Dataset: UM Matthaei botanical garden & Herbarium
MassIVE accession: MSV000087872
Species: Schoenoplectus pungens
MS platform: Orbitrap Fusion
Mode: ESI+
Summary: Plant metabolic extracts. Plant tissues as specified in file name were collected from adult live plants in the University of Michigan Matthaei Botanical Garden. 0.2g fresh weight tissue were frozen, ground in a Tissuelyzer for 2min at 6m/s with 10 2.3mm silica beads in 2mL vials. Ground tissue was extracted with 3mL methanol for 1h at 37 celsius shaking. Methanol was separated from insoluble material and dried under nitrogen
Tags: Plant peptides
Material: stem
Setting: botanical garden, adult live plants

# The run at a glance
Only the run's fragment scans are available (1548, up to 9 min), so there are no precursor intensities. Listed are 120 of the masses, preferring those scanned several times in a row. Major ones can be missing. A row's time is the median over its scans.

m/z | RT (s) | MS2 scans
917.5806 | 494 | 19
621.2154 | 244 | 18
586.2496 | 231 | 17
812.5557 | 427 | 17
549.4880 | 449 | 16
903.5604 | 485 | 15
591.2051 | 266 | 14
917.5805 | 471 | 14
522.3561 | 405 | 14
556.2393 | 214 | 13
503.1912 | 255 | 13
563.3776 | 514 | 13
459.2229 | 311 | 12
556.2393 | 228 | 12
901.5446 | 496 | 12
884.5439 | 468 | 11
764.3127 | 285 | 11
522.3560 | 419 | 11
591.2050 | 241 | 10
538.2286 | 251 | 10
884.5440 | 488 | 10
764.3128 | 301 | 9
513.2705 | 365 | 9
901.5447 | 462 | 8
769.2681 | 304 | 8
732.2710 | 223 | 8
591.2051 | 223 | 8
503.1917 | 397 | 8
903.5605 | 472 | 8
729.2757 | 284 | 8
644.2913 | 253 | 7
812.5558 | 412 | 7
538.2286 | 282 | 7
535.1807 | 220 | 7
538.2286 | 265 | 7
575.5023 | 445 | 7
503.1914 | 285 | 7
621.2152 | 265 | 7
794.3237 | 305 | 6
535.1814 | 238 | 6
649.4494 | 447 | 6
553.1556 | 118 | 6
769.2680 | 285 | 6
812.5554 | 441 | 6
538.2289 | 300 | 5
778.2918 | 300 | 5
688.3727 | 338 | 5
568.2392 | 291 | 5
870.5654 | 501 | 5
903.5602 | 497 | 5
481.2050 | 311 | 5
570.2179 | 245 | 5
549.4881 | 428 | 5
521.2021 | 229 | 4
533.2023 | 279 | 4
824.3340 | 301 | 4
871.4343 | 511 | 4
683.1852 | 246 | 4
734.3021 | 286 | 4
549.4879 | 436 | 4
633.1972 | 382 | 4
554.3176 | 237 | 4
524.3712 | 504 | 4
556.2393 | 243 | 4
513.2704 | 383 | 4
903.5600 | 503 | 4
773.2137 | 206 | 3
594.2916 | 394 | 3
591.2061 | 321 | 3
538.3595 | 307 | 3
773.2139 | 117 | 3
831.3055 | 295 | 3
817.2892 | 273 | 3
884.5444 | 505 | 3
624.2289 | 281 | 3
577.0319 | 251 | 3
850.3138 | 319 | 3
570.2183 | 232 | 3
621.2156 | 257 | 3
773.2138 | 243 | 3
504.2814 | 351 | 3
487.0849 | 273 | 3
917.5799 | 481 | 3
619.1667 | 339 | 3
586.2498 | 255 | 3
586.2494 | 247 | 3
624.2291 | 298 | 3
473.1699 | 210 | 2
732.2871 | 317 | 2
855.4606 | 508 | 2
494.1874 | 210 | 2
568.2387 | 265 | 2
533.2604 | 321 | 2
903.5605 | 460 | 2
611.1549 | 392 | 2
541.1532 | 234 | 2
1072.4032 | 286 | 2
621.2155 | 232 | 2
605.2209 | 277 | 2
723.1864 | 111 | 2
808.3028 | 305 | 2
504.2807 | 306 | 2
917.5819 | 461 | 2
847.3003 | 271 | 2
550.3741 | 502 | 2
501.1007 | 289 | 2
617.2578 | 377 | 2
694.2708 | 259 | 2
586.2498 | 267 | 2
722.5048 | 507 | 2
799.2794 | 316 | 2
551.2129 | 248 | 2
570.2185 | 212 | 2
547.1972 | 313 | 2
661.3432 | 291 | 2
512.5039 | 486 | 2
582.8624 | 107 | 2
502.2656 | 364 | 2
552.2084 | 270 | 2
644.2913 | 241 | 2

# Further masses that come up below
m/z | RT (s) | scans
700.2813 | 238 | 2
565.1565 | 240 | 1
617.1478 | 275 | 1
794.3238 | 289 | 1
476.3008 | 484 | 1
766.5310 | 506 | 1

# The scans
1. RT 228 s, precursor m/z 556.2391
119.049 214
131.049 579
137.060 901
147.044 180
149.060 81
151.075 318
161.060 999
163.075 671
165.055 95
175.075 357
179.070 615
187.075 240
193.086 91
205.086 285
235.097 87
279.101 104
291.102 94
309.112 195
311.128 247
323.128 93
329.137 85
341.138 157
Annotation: [M+NH4]+ of C26H34O12; a weak lead is COc1cc(C(OC2OC(CO)C(O)C(O)C2O)C(CO)Oc2ccc(C=CCO)cc2OC)ccc1O or something close to it. Confidence 0.53.
Peaks:
- 119.049 C8H7O+
- 131.049 C9H7O+
- 137.060 C8H9O2+
- 147.044 C9H7O2+
- 149.060 C9H9O2+
- 151.075 C9H11O2+
- 161.060 C10H9O2+
- 163.075 C10H11O2+
- 165.055 C9H9O3+
- 175.075 C11H11O2+
- 179.070 C10H11O3+
- 187.075 C12H11O2+
- 193.086 C11H13O3+
- 205.086 C12H13O3+
- 235.097 C13H15O4+
- 279.101 C18H15O3+
- 291.102 C19H15O3+

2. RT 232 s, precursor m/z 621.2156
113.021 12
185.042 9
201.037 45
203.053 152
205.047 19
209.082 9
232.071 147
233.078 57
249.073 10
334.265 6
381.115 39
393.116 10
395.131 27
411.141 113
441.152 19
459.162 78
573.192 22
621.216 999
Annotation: [M+Na]+ of C28H38O14; a weak lead is COc1cc(C(O)C(COC2OC(CO)C(O)C(O)C2O)Oc2c(OC)cc(C=CCO)cc2OC)cc(OC)c1O or something close to it. Confidence 0.52.
Peaks:
- 113.021 C3H6NaO3+
- 185.042 C6H10NaO5+
- 201.037 C6H10NaO6+
- 203.053 C6H12NaO6+
- 205.047 C9H10NaO4+
- 209.082 C11H13O4+
- 232.071 C11H13NaO4+•
- 381.115 C16H22NaO9+
- 393.116 C17H22NaO9+
- 395.131 C17H24NaO9+
- 411.141 C21H24NaO7+
- 441.152 C22H26NaO8+
- 459.162 C22H28NaO9+
- 621.216 C28H38NaO14+ (precursor)

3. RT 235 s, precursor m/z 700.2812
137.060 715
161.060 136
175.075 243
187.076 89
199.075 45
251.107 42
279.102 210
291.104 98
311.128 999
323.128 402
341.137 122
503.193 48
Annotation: [M+NH4]+ of C32H42O16; a weak lead is COc1cc(C2Oc3c(OC)cc(C=CCOC4OC(CO)C(O)C(O)C4O)cc3C2CO)ccc1OC1OC(CO)C(O)C(O)C1O or something close to it. Confidence 0.53. Class: 2-arylbenzofuran flavonoids.
Peaks:
- 137.060 C8H9O2+
- 161.060 C10H9O2+
- 175.075 C11H11O2+
- 187.076 C12H11O2+
- 251.107 C17H15O2+
- 279.102 C18H15O3+
- 291.104 C19H15O3+
- 311.128 C19H19O4+
- 323.128 C20H19O4+
- 503.193 C26H31O10+

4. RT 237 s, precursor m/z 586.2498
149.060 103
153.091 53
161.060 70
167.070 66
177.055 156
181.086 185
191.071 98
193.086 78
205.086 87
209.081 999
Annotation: [M+NH4]+ of C27H36O13; a weak lead is Citrusin B, COc1cc(C(O)C(CO)Oc2c(OC)cc(C=CCO)cc2OC)ccc1OC1OC(CO)C(O)C(O)C1O or something close to it. Confidence 0.52.
Peaks:
- 149.060 C9H9O2+
- 153.091 C9H13O2+
- 161.060 C10H9O2+
- 167.070 C9H11O3+
- 177.055 C10H9O3+
- 181.086 C10H13O3+
- 191.071 C11H11O3+
- 193.086 C11H13O3+
- 205.086 C12H13O3+
- 209.081 C11H13O4+
Ranked candidates for C27H36O13 [M+NH4]+:
- 0.24 Citrusin B, COc1cc(C(O)C(CO)Oc2c(OC)cc(C=CCO)cc2OC)ccc1OC1OC(CO)C(O)C(O)C1O
- 0.16 COc1cc(C=CCO)ccc1OC(CO)C(OC1OC(CO)C(O)C(O)C1O)c1cc(OC)c(O)c(OC)c1
- 0.11 Guaiacylglycerol beta-sinapyl ether 7-O-glucoside, COc1cc(C(OC2OC(CO)C(O)C(O)C2O)C(CO)Oc2c(OC)cc(C=CCO)cc2OC)ccc1O
- 0.04 COc1cc(C(O)C(COC2OC(CO)C(O)C(O)C2O)Oc2c(OC)cc(C=CCO)cc2OC)ccc1O
- 0.45 not listed

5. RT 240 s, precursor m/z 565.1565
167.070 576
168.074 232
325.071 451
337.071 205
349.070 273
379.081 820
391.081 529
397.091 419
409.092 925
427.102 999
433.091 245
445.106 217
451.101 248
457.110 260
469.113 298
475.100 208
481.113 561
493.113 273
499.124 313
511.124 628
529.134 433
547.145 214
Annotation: Isoschaftoside, O=c1cc(-c2ccc(O)cc2)oc2c(C3OC(CO)C(O)C(O)C3O)c(O)c(C3OCC(O)C(O)C3O)c(O)c12 or a close isomer (C26H28O14, [M+H]+). Confidence 0.95. Class: Flavonoids.
Peaks:
- 167.070 C9H11O3+
- 325.071 C18H13O6+
- 337.071 C19H13O6+
- 427.102 C22H19O9+
- 469.113 C24H21O10+
- 481.113 C25H21O10+
- 493.113 C26H21O10+
- 499.124 C25H23O11+
- 511.124 C26H23O11+ (loss of 3 H2O)
- 529.134 C26H25O12+ (loss of 2 H2O)
- 547.145 C26H27O13+ (loss of H2O)
Ranked candidates for C26H28O14 [M+H]+:
- 0.31 Isoschaftoside, O=c1cc(-c2ccc(O)cc2)oc2c(C3OC(CO)C(O)C(O)C3O)c(O)c(C3OCC(O)C(O)C3O)c(O)c12
- 0.27 Schaftoside, O=c1cc(-c2ccc(O)cc2)oc2c(C3OCC(O)C(O)C3O)c(O)c(C3OC(CO)C(O)C(O)C3O)c(O)c12
- 0.04 Apigenin 6-C-glucoside 8-C-arabinoside, O=c1cc(-c2ccc(O)cc2)oc2c(C3OC(CO)C(O)C3O)c(O)c(C3OC(CO)C(O)C(O)C3O)c(O)c12
- 0.03 O=c1c(C2OCC(O)C(O)C2O)c(-c2ccc(O)cc2)oc2cc(O)c(C3OC(CO)C(O)C(O)C3O)c(O)c12
- 0.35 not listed

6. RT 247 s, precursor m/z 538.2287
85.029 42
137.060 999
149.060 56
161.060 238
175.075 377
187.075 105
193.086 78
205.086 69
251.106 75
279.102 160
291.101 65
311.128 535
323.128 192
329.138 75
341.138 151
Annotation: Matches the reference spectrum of Dehydrodiconiferyl alcohol 4-O-beta-D-glucopyranoside. Formula C26H32O11, ion [M+NH4]+, structure COc1cc(C2Oc3c(OC)cc(C=CCO)cc3C2CO)ccc1OC1OC(CO)C(O)C(O)C1O. Stereochemistry is not determined. Belongs to 2-arylbenzofuran flavonoids.
Peaks:
- 85.029 C4H5O2+
- 137.060 C8H9O2+
- 149.060 C9H9O2+
- 161.060 C10H9O2+
- 175.075 C11H11O2+
- 187.075 C12H11O2+
- 193.086 C11H13O3+
- 205.086 C12H13O3+
- 279.102 C18H15O3+
- 291.101 C19H15O3+
- 311.128 C19H19O4+
- 329.138 C19H21O5+
- 341.138 C20H21O5+

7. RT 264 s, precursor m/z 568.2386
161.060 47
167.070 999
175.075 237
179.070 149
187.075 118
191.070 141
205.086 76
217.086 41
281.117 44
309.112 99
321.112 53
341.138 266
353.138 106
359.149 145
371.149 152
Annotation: [M+NH4]+ of C27H34O12; a weak lead is Scorzonoside, COc1cc(C2Oc3c(OC)cc(C=CCO)cc3C2CO)cc(OC)c1OC1OC(CO)C(O)C(O)C1O or something close to it. Confidence 0.52. Class: 2-arylbenzofuran flavonoids.
Peaks:
- 161.060 C10H9O2+
- 167.070 C9H11O3+
- 175.075 C11H11O2+
- 179.070 C10H11O3+
- 187.075 C12H11O2+
- 191.070 C11H11O3+
- 205.086 C12H13O3+
- 217.086 C13H13O3+
- 281.117 C18H17O3+
- 341.138 C20H21O5+
- 359.149 C20H23O6+
- 371.149 C21H23O6+
Ranked candidates for C27H34O12 [M+NH4]+:
- 0.13 Scorzonoside, COc1cc(C2Oc3c(OC)cc(C=CCO)cc3C2CO)cc(OC)c1OC1OC(CO)C(O)C(O)C1O
- 0.04 COc1cc(C2Oc3c(OC)cc(C=CCO)cc3C2COC2OC(CO)C(O)C(O)C2O)cc(OC)c1O
- 0.83 not listed

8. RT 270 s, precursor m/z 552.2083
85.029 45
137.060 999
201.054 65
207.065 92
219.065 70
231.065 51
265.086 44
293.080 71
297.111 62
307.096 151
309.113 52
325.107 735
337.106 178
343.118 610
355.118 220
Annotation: [M+NH4]+ of C26H30O12; a weak lead is Aegineoside, COc1cc(C2Oc3c(OC)cc(C=CC(=O)O)cc3C2CO)ccc1OC1OC(CO)C(O)C(O)C1O or something close to it. Confidence 0.51. Class: 2-arylbenzofuran flavonoids.
Peaks:
- 85.029 C4H5O2+
- 137.060 C8H9O2+
- 207.065 C11H11O4+
- 219.065 C12H11O4+
- 231.065 C13H11O4+
- 265.086 C17H13O3+
- 309.113 C19H17O4+
- 325.107 C19H17O5+
- 343.118 C19H19O6+
- 355.118 C20H19O6+

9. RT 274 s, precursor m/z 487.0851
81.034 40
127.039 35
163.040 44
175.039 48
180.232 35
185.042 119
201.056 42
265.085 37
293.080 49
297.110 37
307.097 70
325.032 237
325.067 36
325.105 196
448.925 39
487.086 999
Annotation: Likely Hyperoside, O=c1c(OC2OC(CO)C(O)C(O)C2O)c(-c2ccc(O)c(O)c2)oc2cc(O)cc(O)c12 or a close isomer (C21H20O12, [M+Na]+). Confidence 0.79.
Peaks:
- 81.034 C5H5O+
- 127.039 C6H7O3+
- 163.040 C9H7O3+
- 175.039 C10H7O3+
- 185.042 C6H10NaO5+
- 201.056 C12H9O3+
- 265.085 C15H14NaO3+
- 293.080 C16H14NaO4+
- 307.097 C19H15O4+
- 325.032 C15H10NaO7+
- 325.105 C17H18NaO5+
- 487.086 C21H20NaO12+ (precursor)

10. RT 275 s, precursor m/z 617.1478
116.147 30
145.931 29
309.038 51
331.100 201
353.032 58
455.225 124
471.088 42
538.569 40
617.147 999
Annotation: Likely kaempferol-3-O-rutinoside, CC1OC(OCC2OC(Oc3c(-c4ccc(O)cc4)oc4cc(O)cc(O)c4c3=O)C(O)C(O)C2O)C(O)C(O)C1O or a close isomer (C27H30O15, [M+Na]+).

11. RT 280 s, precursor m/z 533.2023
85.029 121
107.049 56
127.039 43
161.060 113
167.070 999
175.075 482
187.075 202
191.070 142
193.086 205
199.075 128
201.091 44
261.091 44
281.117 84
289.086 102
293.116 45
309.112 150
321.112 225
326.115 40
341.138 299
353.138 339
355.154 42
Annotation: [M+H-H2O]+ of C27H34O12; a weak lead is COc1cc(C2Oc3c(OC)cc(C=CCO)cc3C2COC2OC(CO)C(O)C(O)C2O)cc(OC)c1O or something close to it. Confidence 0.52. Class: 2-arylbenzofuran flavonoids.
Peaks:
- 85.029 C4H5O2+
- 107.049 C7H7O+
- 127.039 C6H7O3+
- 161.060 C10H9O2+
- 167.070 C9H11O3+
- 175.075 C11H11O2+
- 187.075 C12H11O2+
- 191.070 C11H11O3+
- 193.086 C11H13O3+
- 199.075 C13H11O2+
- 201.091 C13H13O2+
- 261.091 C18H13O2+
- 281.117 C18H17O3+
- 289.086 C19H13O3+
- 309.112 C19H17O4+
- 321.112 C20H17O4+
- 341.138 C20H21O5+
- 353.138 C21H21O5+
- 355.154 C21H23O5+

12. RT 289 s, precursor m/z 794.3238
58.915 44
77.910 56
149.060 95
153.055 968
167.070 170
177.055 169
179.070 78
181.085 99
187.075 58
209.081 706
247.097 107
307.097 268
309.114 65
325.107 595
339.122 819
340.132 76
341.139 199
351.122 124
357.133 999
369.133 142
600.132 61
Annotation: [M+NH4]+ of C38H48O17; a weak lead is COc1cc(C(O)C(CO)Oc2c(OC)cc(C3OC(c4cc(OC)c(O)c(OC)c4)C4COCC34)cc2OC)ccc1OC1OC(CO)C(O)C(O)C1O or something close to it. Confidence 0.51. Class: Lignan glycosides.
Peaks:
- 149.060 C9H9O2+
- 153.055 C8H9O3+
- 167.070 C9H11O3+
- 177.055 C10H9O3+
- 179.070 C10H11O3+
- 187.075 C12H11O2+
- 209.081 C11H13O4+
- 247.097 C14H15O4+
- 307.097 C19H15O4+
- 309.114 C19H17O4+
- 325.107 C19H17O5+
- 339.122 C20H19O5+
- 341.139 C20H21O5+
- 357.133 C20H21O6+

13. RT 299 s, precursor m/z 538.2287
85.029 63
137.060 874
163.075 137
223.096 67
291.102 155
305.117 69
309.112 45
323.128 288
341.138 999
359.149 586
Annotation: [M+NH4]+ of C26H32O11; a weak lead is Matairesinoside, COc1cc(CC2COC(=O)C2Cc2ccc(OC3OC(CO)C(O)C(O)C3O)c(OC)c2)ccc1O or something close to it. Confidence 0.53. Class: Lignan glycosides.
Peaks:
- 85.029 C4H5O2+
- 137.060 C8H9O2+
- 163.075 C10H11O2+
- 223.096 C12H15O4+
- 291.102 C19H15O3+
- 341.138 C20H21O5+
- 359.149 C20H23O6+

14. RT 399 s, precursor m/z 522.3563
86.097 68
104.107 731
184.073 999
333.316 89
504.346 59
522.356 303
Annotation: [M+H]+ of LPC 18:1, C26H52NO7P (rule-based lipid annotation).
Peaks:
- 86.097 C5H12N+
- 104.107 C5H14NO+
- 184.073 C5H15NO4P+
- 333.316 C23H41O+
- 504.346 C26H51NO6P+ (loss of H2O)
- 522.356 C26H53NO7P+ (precursor)

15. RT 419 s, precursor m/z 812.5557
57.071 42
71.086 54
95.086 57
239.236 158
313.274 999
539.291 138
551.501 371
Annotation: Lipid SQDG 16:0_16:0 (C41H78O12S, [M+NH4]+), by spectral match. (sulfoquinovosyldiacylglycerol).
Peaks:
- 95.086 C7H11+
- 313.274 C19H37O3+
- 539.291 C25H47O10S+

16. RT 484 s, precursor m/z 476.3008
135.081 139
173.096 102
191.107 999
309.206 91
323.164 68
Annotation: Likely CCCCOCCOCC(O)COc1ccc(C(C)(C)c2ccc(OCC3CO3)cc2)cc1 (C27H38O6, [M+NH4]+). Confidence 0.78. Class: Benzene and substituted derivatives.
Peaks:
- 135.081 C9H11O+
- 173.096 C12H13O+
- 191.107 C12H15O2+
- 309.206 C18H29O4+
Ranked candidates for C27H38O6 [M+NH4]+:
- 0.78 CCCCOCCOCC(O)COc1ccc(C(C)(C)c2ccc(OCC3CO3)cc2)cc1
- 0.22 not listed

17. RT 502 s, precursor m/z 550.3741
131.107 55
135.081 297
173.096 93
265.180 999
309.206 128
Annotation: [M+NH4]+ of C31H48O7; best candidate, uncertain: CCCCOCCOCC(O)COc1ccc(C(C)(C)c2ccc(OCC(O)COCCCC)cc2)cc1. Confidence 0.65. Class: Benzene and substituted derivatives.
Peaks:
- 131.107 C7H15O2+
- 135.081 C9H11O+
- 173.096 C12H13O+
- 265.180 C16H25O3+
- 309.206 C18H29O4+
Ranked candidates for C31H48O7 [M+NH4]+:
- 0.65 CCCCOCCOCC(O)COc1ccc(C(C)(C)c2ccc(OCC(O)COCCCC)cc2)cc1
- 0.03 CC(C)COCCOCC(O)COc1ccc(C(C)(C)c2ccc(OCC(O)COCC(C)C)cc2)cc1 (in silico)
- 0.32 not listed

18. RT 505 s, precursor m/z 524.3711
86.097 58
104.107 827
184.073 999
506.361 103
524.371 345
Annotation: [M+H]+ of LPC 18:0, C26H54NO7P (rule-based lipid annotation).
Peaks:
- 86.097 C5H12N+
- 104.107 C5H14NO+
- 184.073 C5H15NO4P+
- 506.361 C26H53NO6P+ (loss of H2O)
- 524.371 C26H55NO7P+ (precursor)

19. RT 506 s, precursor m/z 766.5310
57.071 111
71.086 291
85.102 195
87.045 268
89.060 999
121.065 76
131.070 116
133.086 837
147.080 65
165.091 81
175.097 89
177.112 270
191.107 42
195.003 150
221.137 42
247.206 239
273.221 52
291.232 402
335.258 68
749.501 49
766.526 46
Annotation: [M+NH4]+ of C39H72O13; a weak lead is CCCCCCCCCc1ccc(OCCOCCOCCOCCOCCOCCOCCOCCOCCOCCOCCOCCO)cc1 or something close to it. Confidence 0.52.
Peaks:
- 57.071 C4H9+
- 71.086 C5H11+
- 85.102 C6H13+
- 87.045 C4H7O2+
- 89.060 C4H9O2+
- 121.065 C8H9O+
- 131.070 C6H11O3+
- 133.086 C6H13O3+
- 147.080 C10H11O+
- 165.091 C10H13O2+
- 175.097 C8H15O4+
- 177.112 C8H17O4+
- 191.107 C12H15O2+
- 247.206 C17H27O+
- 273.221 C19H29O+
- 291.232 C19H31O2+
- 335.258 C21H35O3+
- 766.526 C39H76NO13+ (precursor)
Ranked candidates for C39H72O13 [M+NH4]+:
- 0.33 CCCCCCCCCc1ccc(OCCOCCOCCOCCOCCOCCOCCOCCOCCOCCOCCOCCO)cc1
- 0.04 CCCCCCC(C)(C)c1ccc(OCCOCCOCCOCCOCCOCCOCCOCCOCCOCCOCCOCCO)cc1
- 0.63 not listed

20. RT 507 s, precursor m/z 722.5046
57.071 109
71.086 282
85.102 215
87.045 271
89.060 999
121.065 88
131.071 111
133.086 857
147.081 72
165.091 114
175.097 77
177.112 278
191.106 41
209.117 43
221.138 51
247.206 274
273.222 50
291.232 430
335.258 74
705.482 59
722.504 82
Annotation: [M+NH4]+ of C37H68O12; a weak lead is CCCCCCCCCc1ccc(OCCOCCOCCOCCOCCOCCOCCOCCOCCOCCOCCO)cc1 or something close to it. Confidence 0.53. Class: Phenol ethers.
Peaks:
- 57.071 C4H9+
- 71.086 C5H11+
- 85.102 C6H13+
- 87.045 C4H7O2+
- 89.060 C4H9O2+
- 121.065 C8H9O+
- 131.071 C6H11O3+
- 133.086 C6H13O3+
- 147.081 C10H11O+
- 165.091 C10H13O2+
- 175.097 C8H15O4+
- 177.112 C8H17O4+
- 209.117 C12H17O3+
- 247.206 C17H27O+
- 273.222 C19H29O+
- 291.232 C19H31O2+
- 335.258 C21H35O3+
- 705.482 C37H69O12+ (loss of NH3)
- 722.504 C37H72NO12+ (precursor)
Ranked candidates for C37H68O12 [M+NH4]+:
- 0.37 CCCCCCCCCc1ccc(OCCOCCOCCOCCOCCOCCOCCOCCOCCOCCOCCO)cc1
- 0.11 CCCCCCC(C)(C)c1ccc(OCCOCCOCCOCCOCCOCCOCCOCCOCCOCCOCCO)cc1
- 0.06 CCC(C)CCC(CC)c1ccc(OCCOCCOCCOCCOCCOCCOCCOCCOCCOCCOCCO)cc1
- 0.46 not listed

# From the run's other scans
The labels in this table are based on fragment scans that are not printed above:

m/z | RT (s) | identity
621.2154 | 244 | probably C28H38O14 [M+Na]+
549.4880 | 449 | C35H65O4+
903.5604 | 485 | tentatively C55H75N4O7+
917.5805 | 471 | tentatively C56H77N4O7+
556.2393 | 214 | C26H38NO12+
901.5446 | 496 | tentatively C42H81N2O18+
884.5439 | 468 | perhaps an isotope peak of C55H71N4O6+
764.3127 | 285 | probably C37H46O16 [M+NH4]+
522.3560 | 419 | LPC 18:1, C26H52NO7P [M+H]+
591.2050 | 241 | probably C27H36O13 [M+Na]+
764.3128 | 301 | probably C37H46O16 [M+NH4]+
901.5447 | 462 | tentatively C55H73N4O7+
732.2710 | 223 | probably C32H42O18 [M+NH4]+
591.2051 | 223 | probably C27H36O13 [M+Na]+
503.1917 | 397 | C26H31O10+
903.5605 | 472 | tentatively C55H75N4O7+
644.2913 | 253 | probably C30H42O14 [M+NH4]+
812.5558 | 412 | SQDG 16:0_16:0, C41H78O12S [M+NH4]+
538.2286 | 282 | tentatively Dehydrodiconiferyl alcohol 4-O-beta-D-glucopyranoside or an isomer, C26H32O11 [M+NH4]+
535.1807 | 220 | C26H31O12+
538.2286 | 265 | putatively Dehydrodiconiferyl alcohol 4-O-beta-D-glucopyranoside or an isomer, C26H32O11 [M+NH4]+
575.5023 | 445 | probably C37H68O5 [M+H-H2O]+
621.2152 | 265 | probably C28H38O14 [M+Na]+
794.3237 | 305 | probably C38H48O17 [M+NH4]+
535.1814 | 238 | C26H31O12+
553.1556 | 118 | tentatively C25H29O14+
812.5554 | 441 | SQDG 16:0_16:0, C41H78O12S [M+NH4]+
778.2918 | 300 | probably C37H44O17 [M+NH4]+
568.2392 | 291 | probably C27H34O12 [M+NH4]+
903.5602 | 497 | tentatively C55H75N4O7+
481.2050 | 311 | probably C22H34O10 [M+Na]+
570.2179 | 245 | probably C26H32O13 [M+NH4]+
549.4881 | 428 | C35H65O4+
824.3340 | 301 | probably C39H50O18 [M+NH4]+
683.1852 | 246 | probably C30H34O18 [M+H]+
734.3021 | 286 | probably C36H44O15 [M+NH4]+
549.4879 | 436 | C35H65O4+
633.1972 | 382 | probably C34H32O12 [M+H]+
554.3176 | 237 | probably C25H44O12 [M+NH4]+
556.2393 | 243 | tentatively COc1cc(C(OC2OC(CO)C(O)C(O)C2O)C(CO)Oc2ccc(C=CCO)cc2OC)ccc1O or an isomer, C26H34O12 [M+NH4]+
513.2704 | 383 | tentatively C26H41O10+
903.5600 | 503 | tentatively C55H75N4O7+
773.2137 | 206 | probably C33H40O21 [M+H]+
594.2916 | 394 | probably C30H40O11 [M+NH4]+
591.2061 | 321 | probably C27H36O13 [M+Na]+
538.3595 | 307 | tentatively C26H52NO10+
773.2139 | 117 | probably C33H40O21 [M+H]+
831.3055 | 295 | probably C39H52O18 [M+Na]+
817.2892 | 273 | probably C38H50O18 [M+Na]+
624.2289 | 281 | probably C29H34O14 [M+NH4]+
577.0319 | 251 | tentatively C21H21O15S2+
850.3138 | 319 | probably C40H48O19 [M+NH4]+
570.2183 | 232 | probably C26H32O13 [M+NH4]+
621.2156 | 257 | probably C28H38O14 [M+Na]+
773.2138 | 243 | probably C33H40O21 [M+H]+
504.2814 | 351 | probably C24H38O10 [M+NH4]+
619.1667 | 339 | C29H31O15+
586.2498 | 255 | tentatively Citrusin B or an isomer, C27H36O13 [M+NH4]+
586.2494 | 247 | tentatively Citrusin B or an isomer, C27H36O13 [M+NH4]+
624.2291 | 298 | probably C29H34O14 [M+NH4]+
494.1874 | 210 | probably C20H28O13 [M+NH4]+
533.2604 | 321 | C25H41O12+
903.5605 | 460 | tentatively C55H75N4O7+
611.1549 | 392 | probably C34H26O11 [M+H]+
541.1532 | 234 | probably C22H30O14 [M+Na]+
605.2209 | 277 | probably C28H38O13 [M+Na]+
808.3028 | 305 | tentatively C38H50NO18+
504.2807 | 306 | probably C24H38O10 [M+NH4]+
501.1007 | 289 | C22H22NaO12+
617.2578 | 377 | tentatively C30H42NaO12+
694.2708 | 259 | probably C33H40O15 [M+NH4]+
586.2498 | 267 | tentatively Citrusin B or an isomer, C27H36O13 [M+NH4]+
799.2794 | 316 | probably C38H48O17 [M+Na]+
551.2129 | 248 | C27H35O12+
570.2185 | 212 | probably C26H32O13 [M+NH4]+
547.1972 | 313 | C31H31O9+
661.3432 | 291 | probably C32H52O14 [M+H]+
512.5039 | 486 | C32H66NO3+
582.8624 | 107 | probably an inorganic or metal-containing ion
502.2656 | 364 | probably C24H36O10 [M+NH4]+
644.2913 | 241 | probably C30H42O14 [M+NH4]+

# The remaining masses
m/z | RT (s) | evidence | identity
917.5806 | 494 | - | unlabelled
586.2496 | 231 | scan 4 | tentatively Citrusin B or an isomer, C27H36O13 [M+NH4]+
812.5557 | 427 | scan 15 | putatively SQDG 16:0_16:0, C41H78O12S [M+NH4]+
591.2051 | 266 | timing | probably [M+Na]+ of the molecule that gives 586.2498 (tentatively Citrusin B or an isomer)
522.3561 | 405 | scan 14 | LPC 18:1, C26H52NO7P [M+H]+
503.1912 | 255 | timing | probably [M+H-H2O]+ of the molecule that gives 538.2286 (C26H32O11)
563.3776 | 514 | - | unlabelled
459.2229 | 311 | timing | probably [M+H]+ of the molecule that gives 481.2050 (C22H34O10)
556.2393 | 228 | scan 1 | tentatively COc1cc(C(OC2OC(CO)C(O)C(O)C2O)C(CO)Oc2ccc(C=CCO)cc2OC)ccc1O or an isomer, C26H34O12 [M+NH4]+
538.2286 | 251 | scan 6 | putatively Dehydrodiconiferyl alcohol 4-O-beta-D-glucopyranoside or an isomer, C26H32O11 [M+NH4]+
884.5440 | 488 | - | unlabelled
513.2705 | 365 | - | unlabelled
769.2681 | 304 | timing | probably [M+Na]+ of the molecule that gives 764.3128 (C37H46O16)
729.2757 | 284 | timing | probably [M+H-H2O]+ of the molecule that gives 764.3127 (C37H46O16)
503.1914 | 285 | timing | probably [M+H-H2O]+ of the molecule that gives 538.2286 (C26H32O11)
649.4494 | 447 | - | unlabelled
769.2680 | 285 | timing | probably [M+Na]+ of the molecule that gives 764.3127 (C37H46O16)
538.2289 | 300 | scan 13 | tentatively Matairesinoside or an isomer, C26H32O11 [M+NH4]+
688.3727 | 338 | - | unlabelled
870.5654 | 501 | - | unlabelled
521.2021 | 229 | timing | probably [M+H-H2O]+ of the molecule that gives 556.2393 (C26H34O12)
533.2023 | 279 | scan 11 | tentatively COc1cc(C2Oc3c(OC)cc(C=CCO)cc3C2COC2OC(CO)C(O)C(O)C2O)cc(OC)c1O or an isomer, C27H34O12 [M+H-H2O]+
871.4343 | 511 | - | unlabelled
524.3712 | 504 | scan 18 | LPC 18:0, C26H54NO7P [M+H]+
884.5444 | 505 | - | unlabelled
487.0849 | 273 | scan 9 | likely Hyperoside or an isomer, C21H20O12 [M+Na]+
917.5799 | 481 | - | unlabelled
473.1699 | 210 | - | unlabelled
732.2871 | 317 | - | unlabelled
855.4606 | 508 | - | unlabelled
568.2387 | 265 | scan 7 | tentatively Scorzonoside or an isomer, C27H34O12 [M+NH4]+
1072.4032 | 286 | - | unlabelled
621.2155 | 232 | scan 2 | tentatively COc1cc(C(O)C(COC2OC(CO)C(O)C(O)C2O)Oc2c(OC)cc(C=CCO)cc2OC)cc(OC)c1O or an isomer, C28H38O14 [M+Na]+
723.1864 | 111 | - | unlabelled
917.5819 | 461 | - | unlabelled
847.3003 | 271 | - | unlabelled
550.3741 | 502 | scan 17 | tentatively CCCCOCCOCC(O)COc1ccc(C(C)(C)c2ccc(OCC(O)COCCCC)cc2)cc1, C31H48O7 [M+NH4]+, usually a lab contaminant
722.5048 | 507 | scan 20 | tentatively CCCCCCCCCc1ccc(OCCOCCOCCOCCOCCOCCOCCOCCOCCOCCOCCO)cc1 or an isomer, C37H68O12 [M+NH4]+, usually a lab contaminant
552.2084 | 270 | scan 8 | tentatively Aegineoside or an isomer, C26H30O12 [M+NH4]+
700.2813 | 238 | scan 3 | tentatively COc1cc(C2Oc3c(OC)cc(C=CCOC4OC(CO)C(O)C(O)C4O)cc3C2CO)ccc1OC1OC(CO)C(O)C(O)C1O or an isomer, C32H42O16 [M+NH4]+
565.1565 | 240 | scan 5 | Isoschaftoside or an isomer, C26H28O14 [M+H]+
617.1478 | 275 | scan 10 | likely kaempferol-3-O-rutinoside or an isomer, C27H30O15 [M+Na]+
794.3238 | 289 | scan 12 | tentatively COc1cc(C(O)C(CO)Oc2c(OC)cc(C3OC(c4cc(OC)c(O)c(OC)c4)C4COCC34)cc2OC)ccc1OC1OC(CO)C(O)C(O)C1O or an isomer, C38H48O17 [M+NH4]+
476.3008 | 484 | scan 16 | likely CCCCOCCOCC(O)COc1ccc(C(C)(C)c2ccc(OCC3CO3)cc2)cc1, C27H38O6 [M+NH4]+, usually a lab contaminant
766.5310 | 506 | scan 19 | tentatively CCCCCCCCCc1ccc(OCCOCCOCCOCCOCCOCCOCCOCCOCCOCCOCCOCCO)cc1 or an isomer, C39H72O13 [M+NH4]+, usually a lab contaminant

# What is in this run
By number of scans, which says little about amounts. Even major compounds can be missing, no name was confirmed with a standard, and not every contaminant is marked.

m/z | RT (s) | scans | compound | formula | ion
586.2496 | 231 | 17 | tentatively Citrusin B or an isomer | C27H36O13 | [M+NH4]+
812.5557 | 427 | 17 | putatively SQDG 16:0_16:0 | C41H78O12S | [M+NH4]+
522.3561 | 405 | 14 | LPC 18:1 | C26H52NO7P | [M+H]+
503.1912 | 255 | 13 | putatively Dehydrodiconiferyl alcohol 4-O-beta-D-glucopyranoside or an isomer | C26H32O11 | probably [M+H-H2O]+
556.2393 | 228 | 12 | tentatively COc1cc(C(OC2OC(CO)C(O)C(O)C2O)C(CO)Oc2ccc(C=CCO)cc2OC)ccc1O or an isomer | C26H34O12 | [M+NH4]+
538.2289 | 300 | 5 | tentatively Matairesinoside or an isomer | C26H32O11 | [M+NH4]+
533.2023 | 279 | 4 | tentatively COc1cc(C2Oc3c(OC)cc(C=CCO)cc3C2COC2OC(CO)C(O)C(O)C2O)cc(OC)c1O or an isomer | C27H34O12 | [M+H-H2O]+
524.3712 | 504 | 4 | LPC 18:0 | C26H54NO7P | [M+H]+
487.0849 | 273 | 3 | likely Hyperoside or an isomer | C21H20O12 | [M+Na]+
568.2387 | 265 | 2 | tentatively Scorzonoside or an isomer | C27H34O12 | [M+NH4]+
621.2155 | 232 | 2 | tentatively COc1cc(C(O)C(COC2OC(CO)C(O)C(O)C2O)Oc2c(OC)cc(C=CCO)cc2OC)cc(OC)c1O or an isomer | C28H38O14 | [M+Na]+
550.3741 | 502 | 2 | tentatively CCCCOCCOCC(O)COc1ccc(C(C)(C)c2ccc(OCC(O)COCCCC)cc2)cc1, usually a lab contaminant | C31H48O7 | [M+NH4]+
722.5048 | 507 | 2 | tentatively CCCCCCCCCc1ccc(OCCOCCOCCOCCOCCOCCOCCOCCOCCOCCOCCO)cc1 or an isomer, usually a lab contaminant | C37H68O12 | [M+NH4]+
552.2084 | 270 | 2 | tentatively Aegineoside or an isomer | C26H30O12 | [M+NH4]+
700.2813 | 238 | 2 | tentatively COc1cc(C2Oc3c(OC)cc(C=CCOC4OC(CO)C(O)C(O)C4O)cc3C2CO)ccc1OC1OC(CO)C(O)C(O)C1O or an isomer | C32H42O16 | [M+NH4]+
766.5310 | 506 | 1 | tentatively CCCCCCCCCc1ccc(OCCOCCOCCOCCOCCOCCOCCOCCOCCOCCOCCOCCO)cc1 or an isomer, usually a lab contaminant | C39H72O13 | [M+NH4]+
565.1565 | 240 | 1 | Isoschaftoside or an isomer | C26H28O14 | [M+H]+
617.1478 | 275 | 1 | likely kaempferol-3-O-rutinoside or an isomer | C27H30O15 | [M+Na]+
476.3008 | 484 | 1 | likely CCCCOCCOCC(O)COc1ccc(C(C)(C)c2ccc(OCC3CO3)cc2)cc1, usually a lab contaminant | C27H38O6 | [M+NH4]+
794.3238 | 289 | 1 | tentatively COc1cc(C(O)C(CO)Oc2c(OC)cc(C3OC(c4cc(OC)c(O)c(OC)c4)C4COCC34)cc2OC)ccc1OC1OC(CO)C(O)C(O)C1O or an isomer | C38H48O17 | [M+NH4]+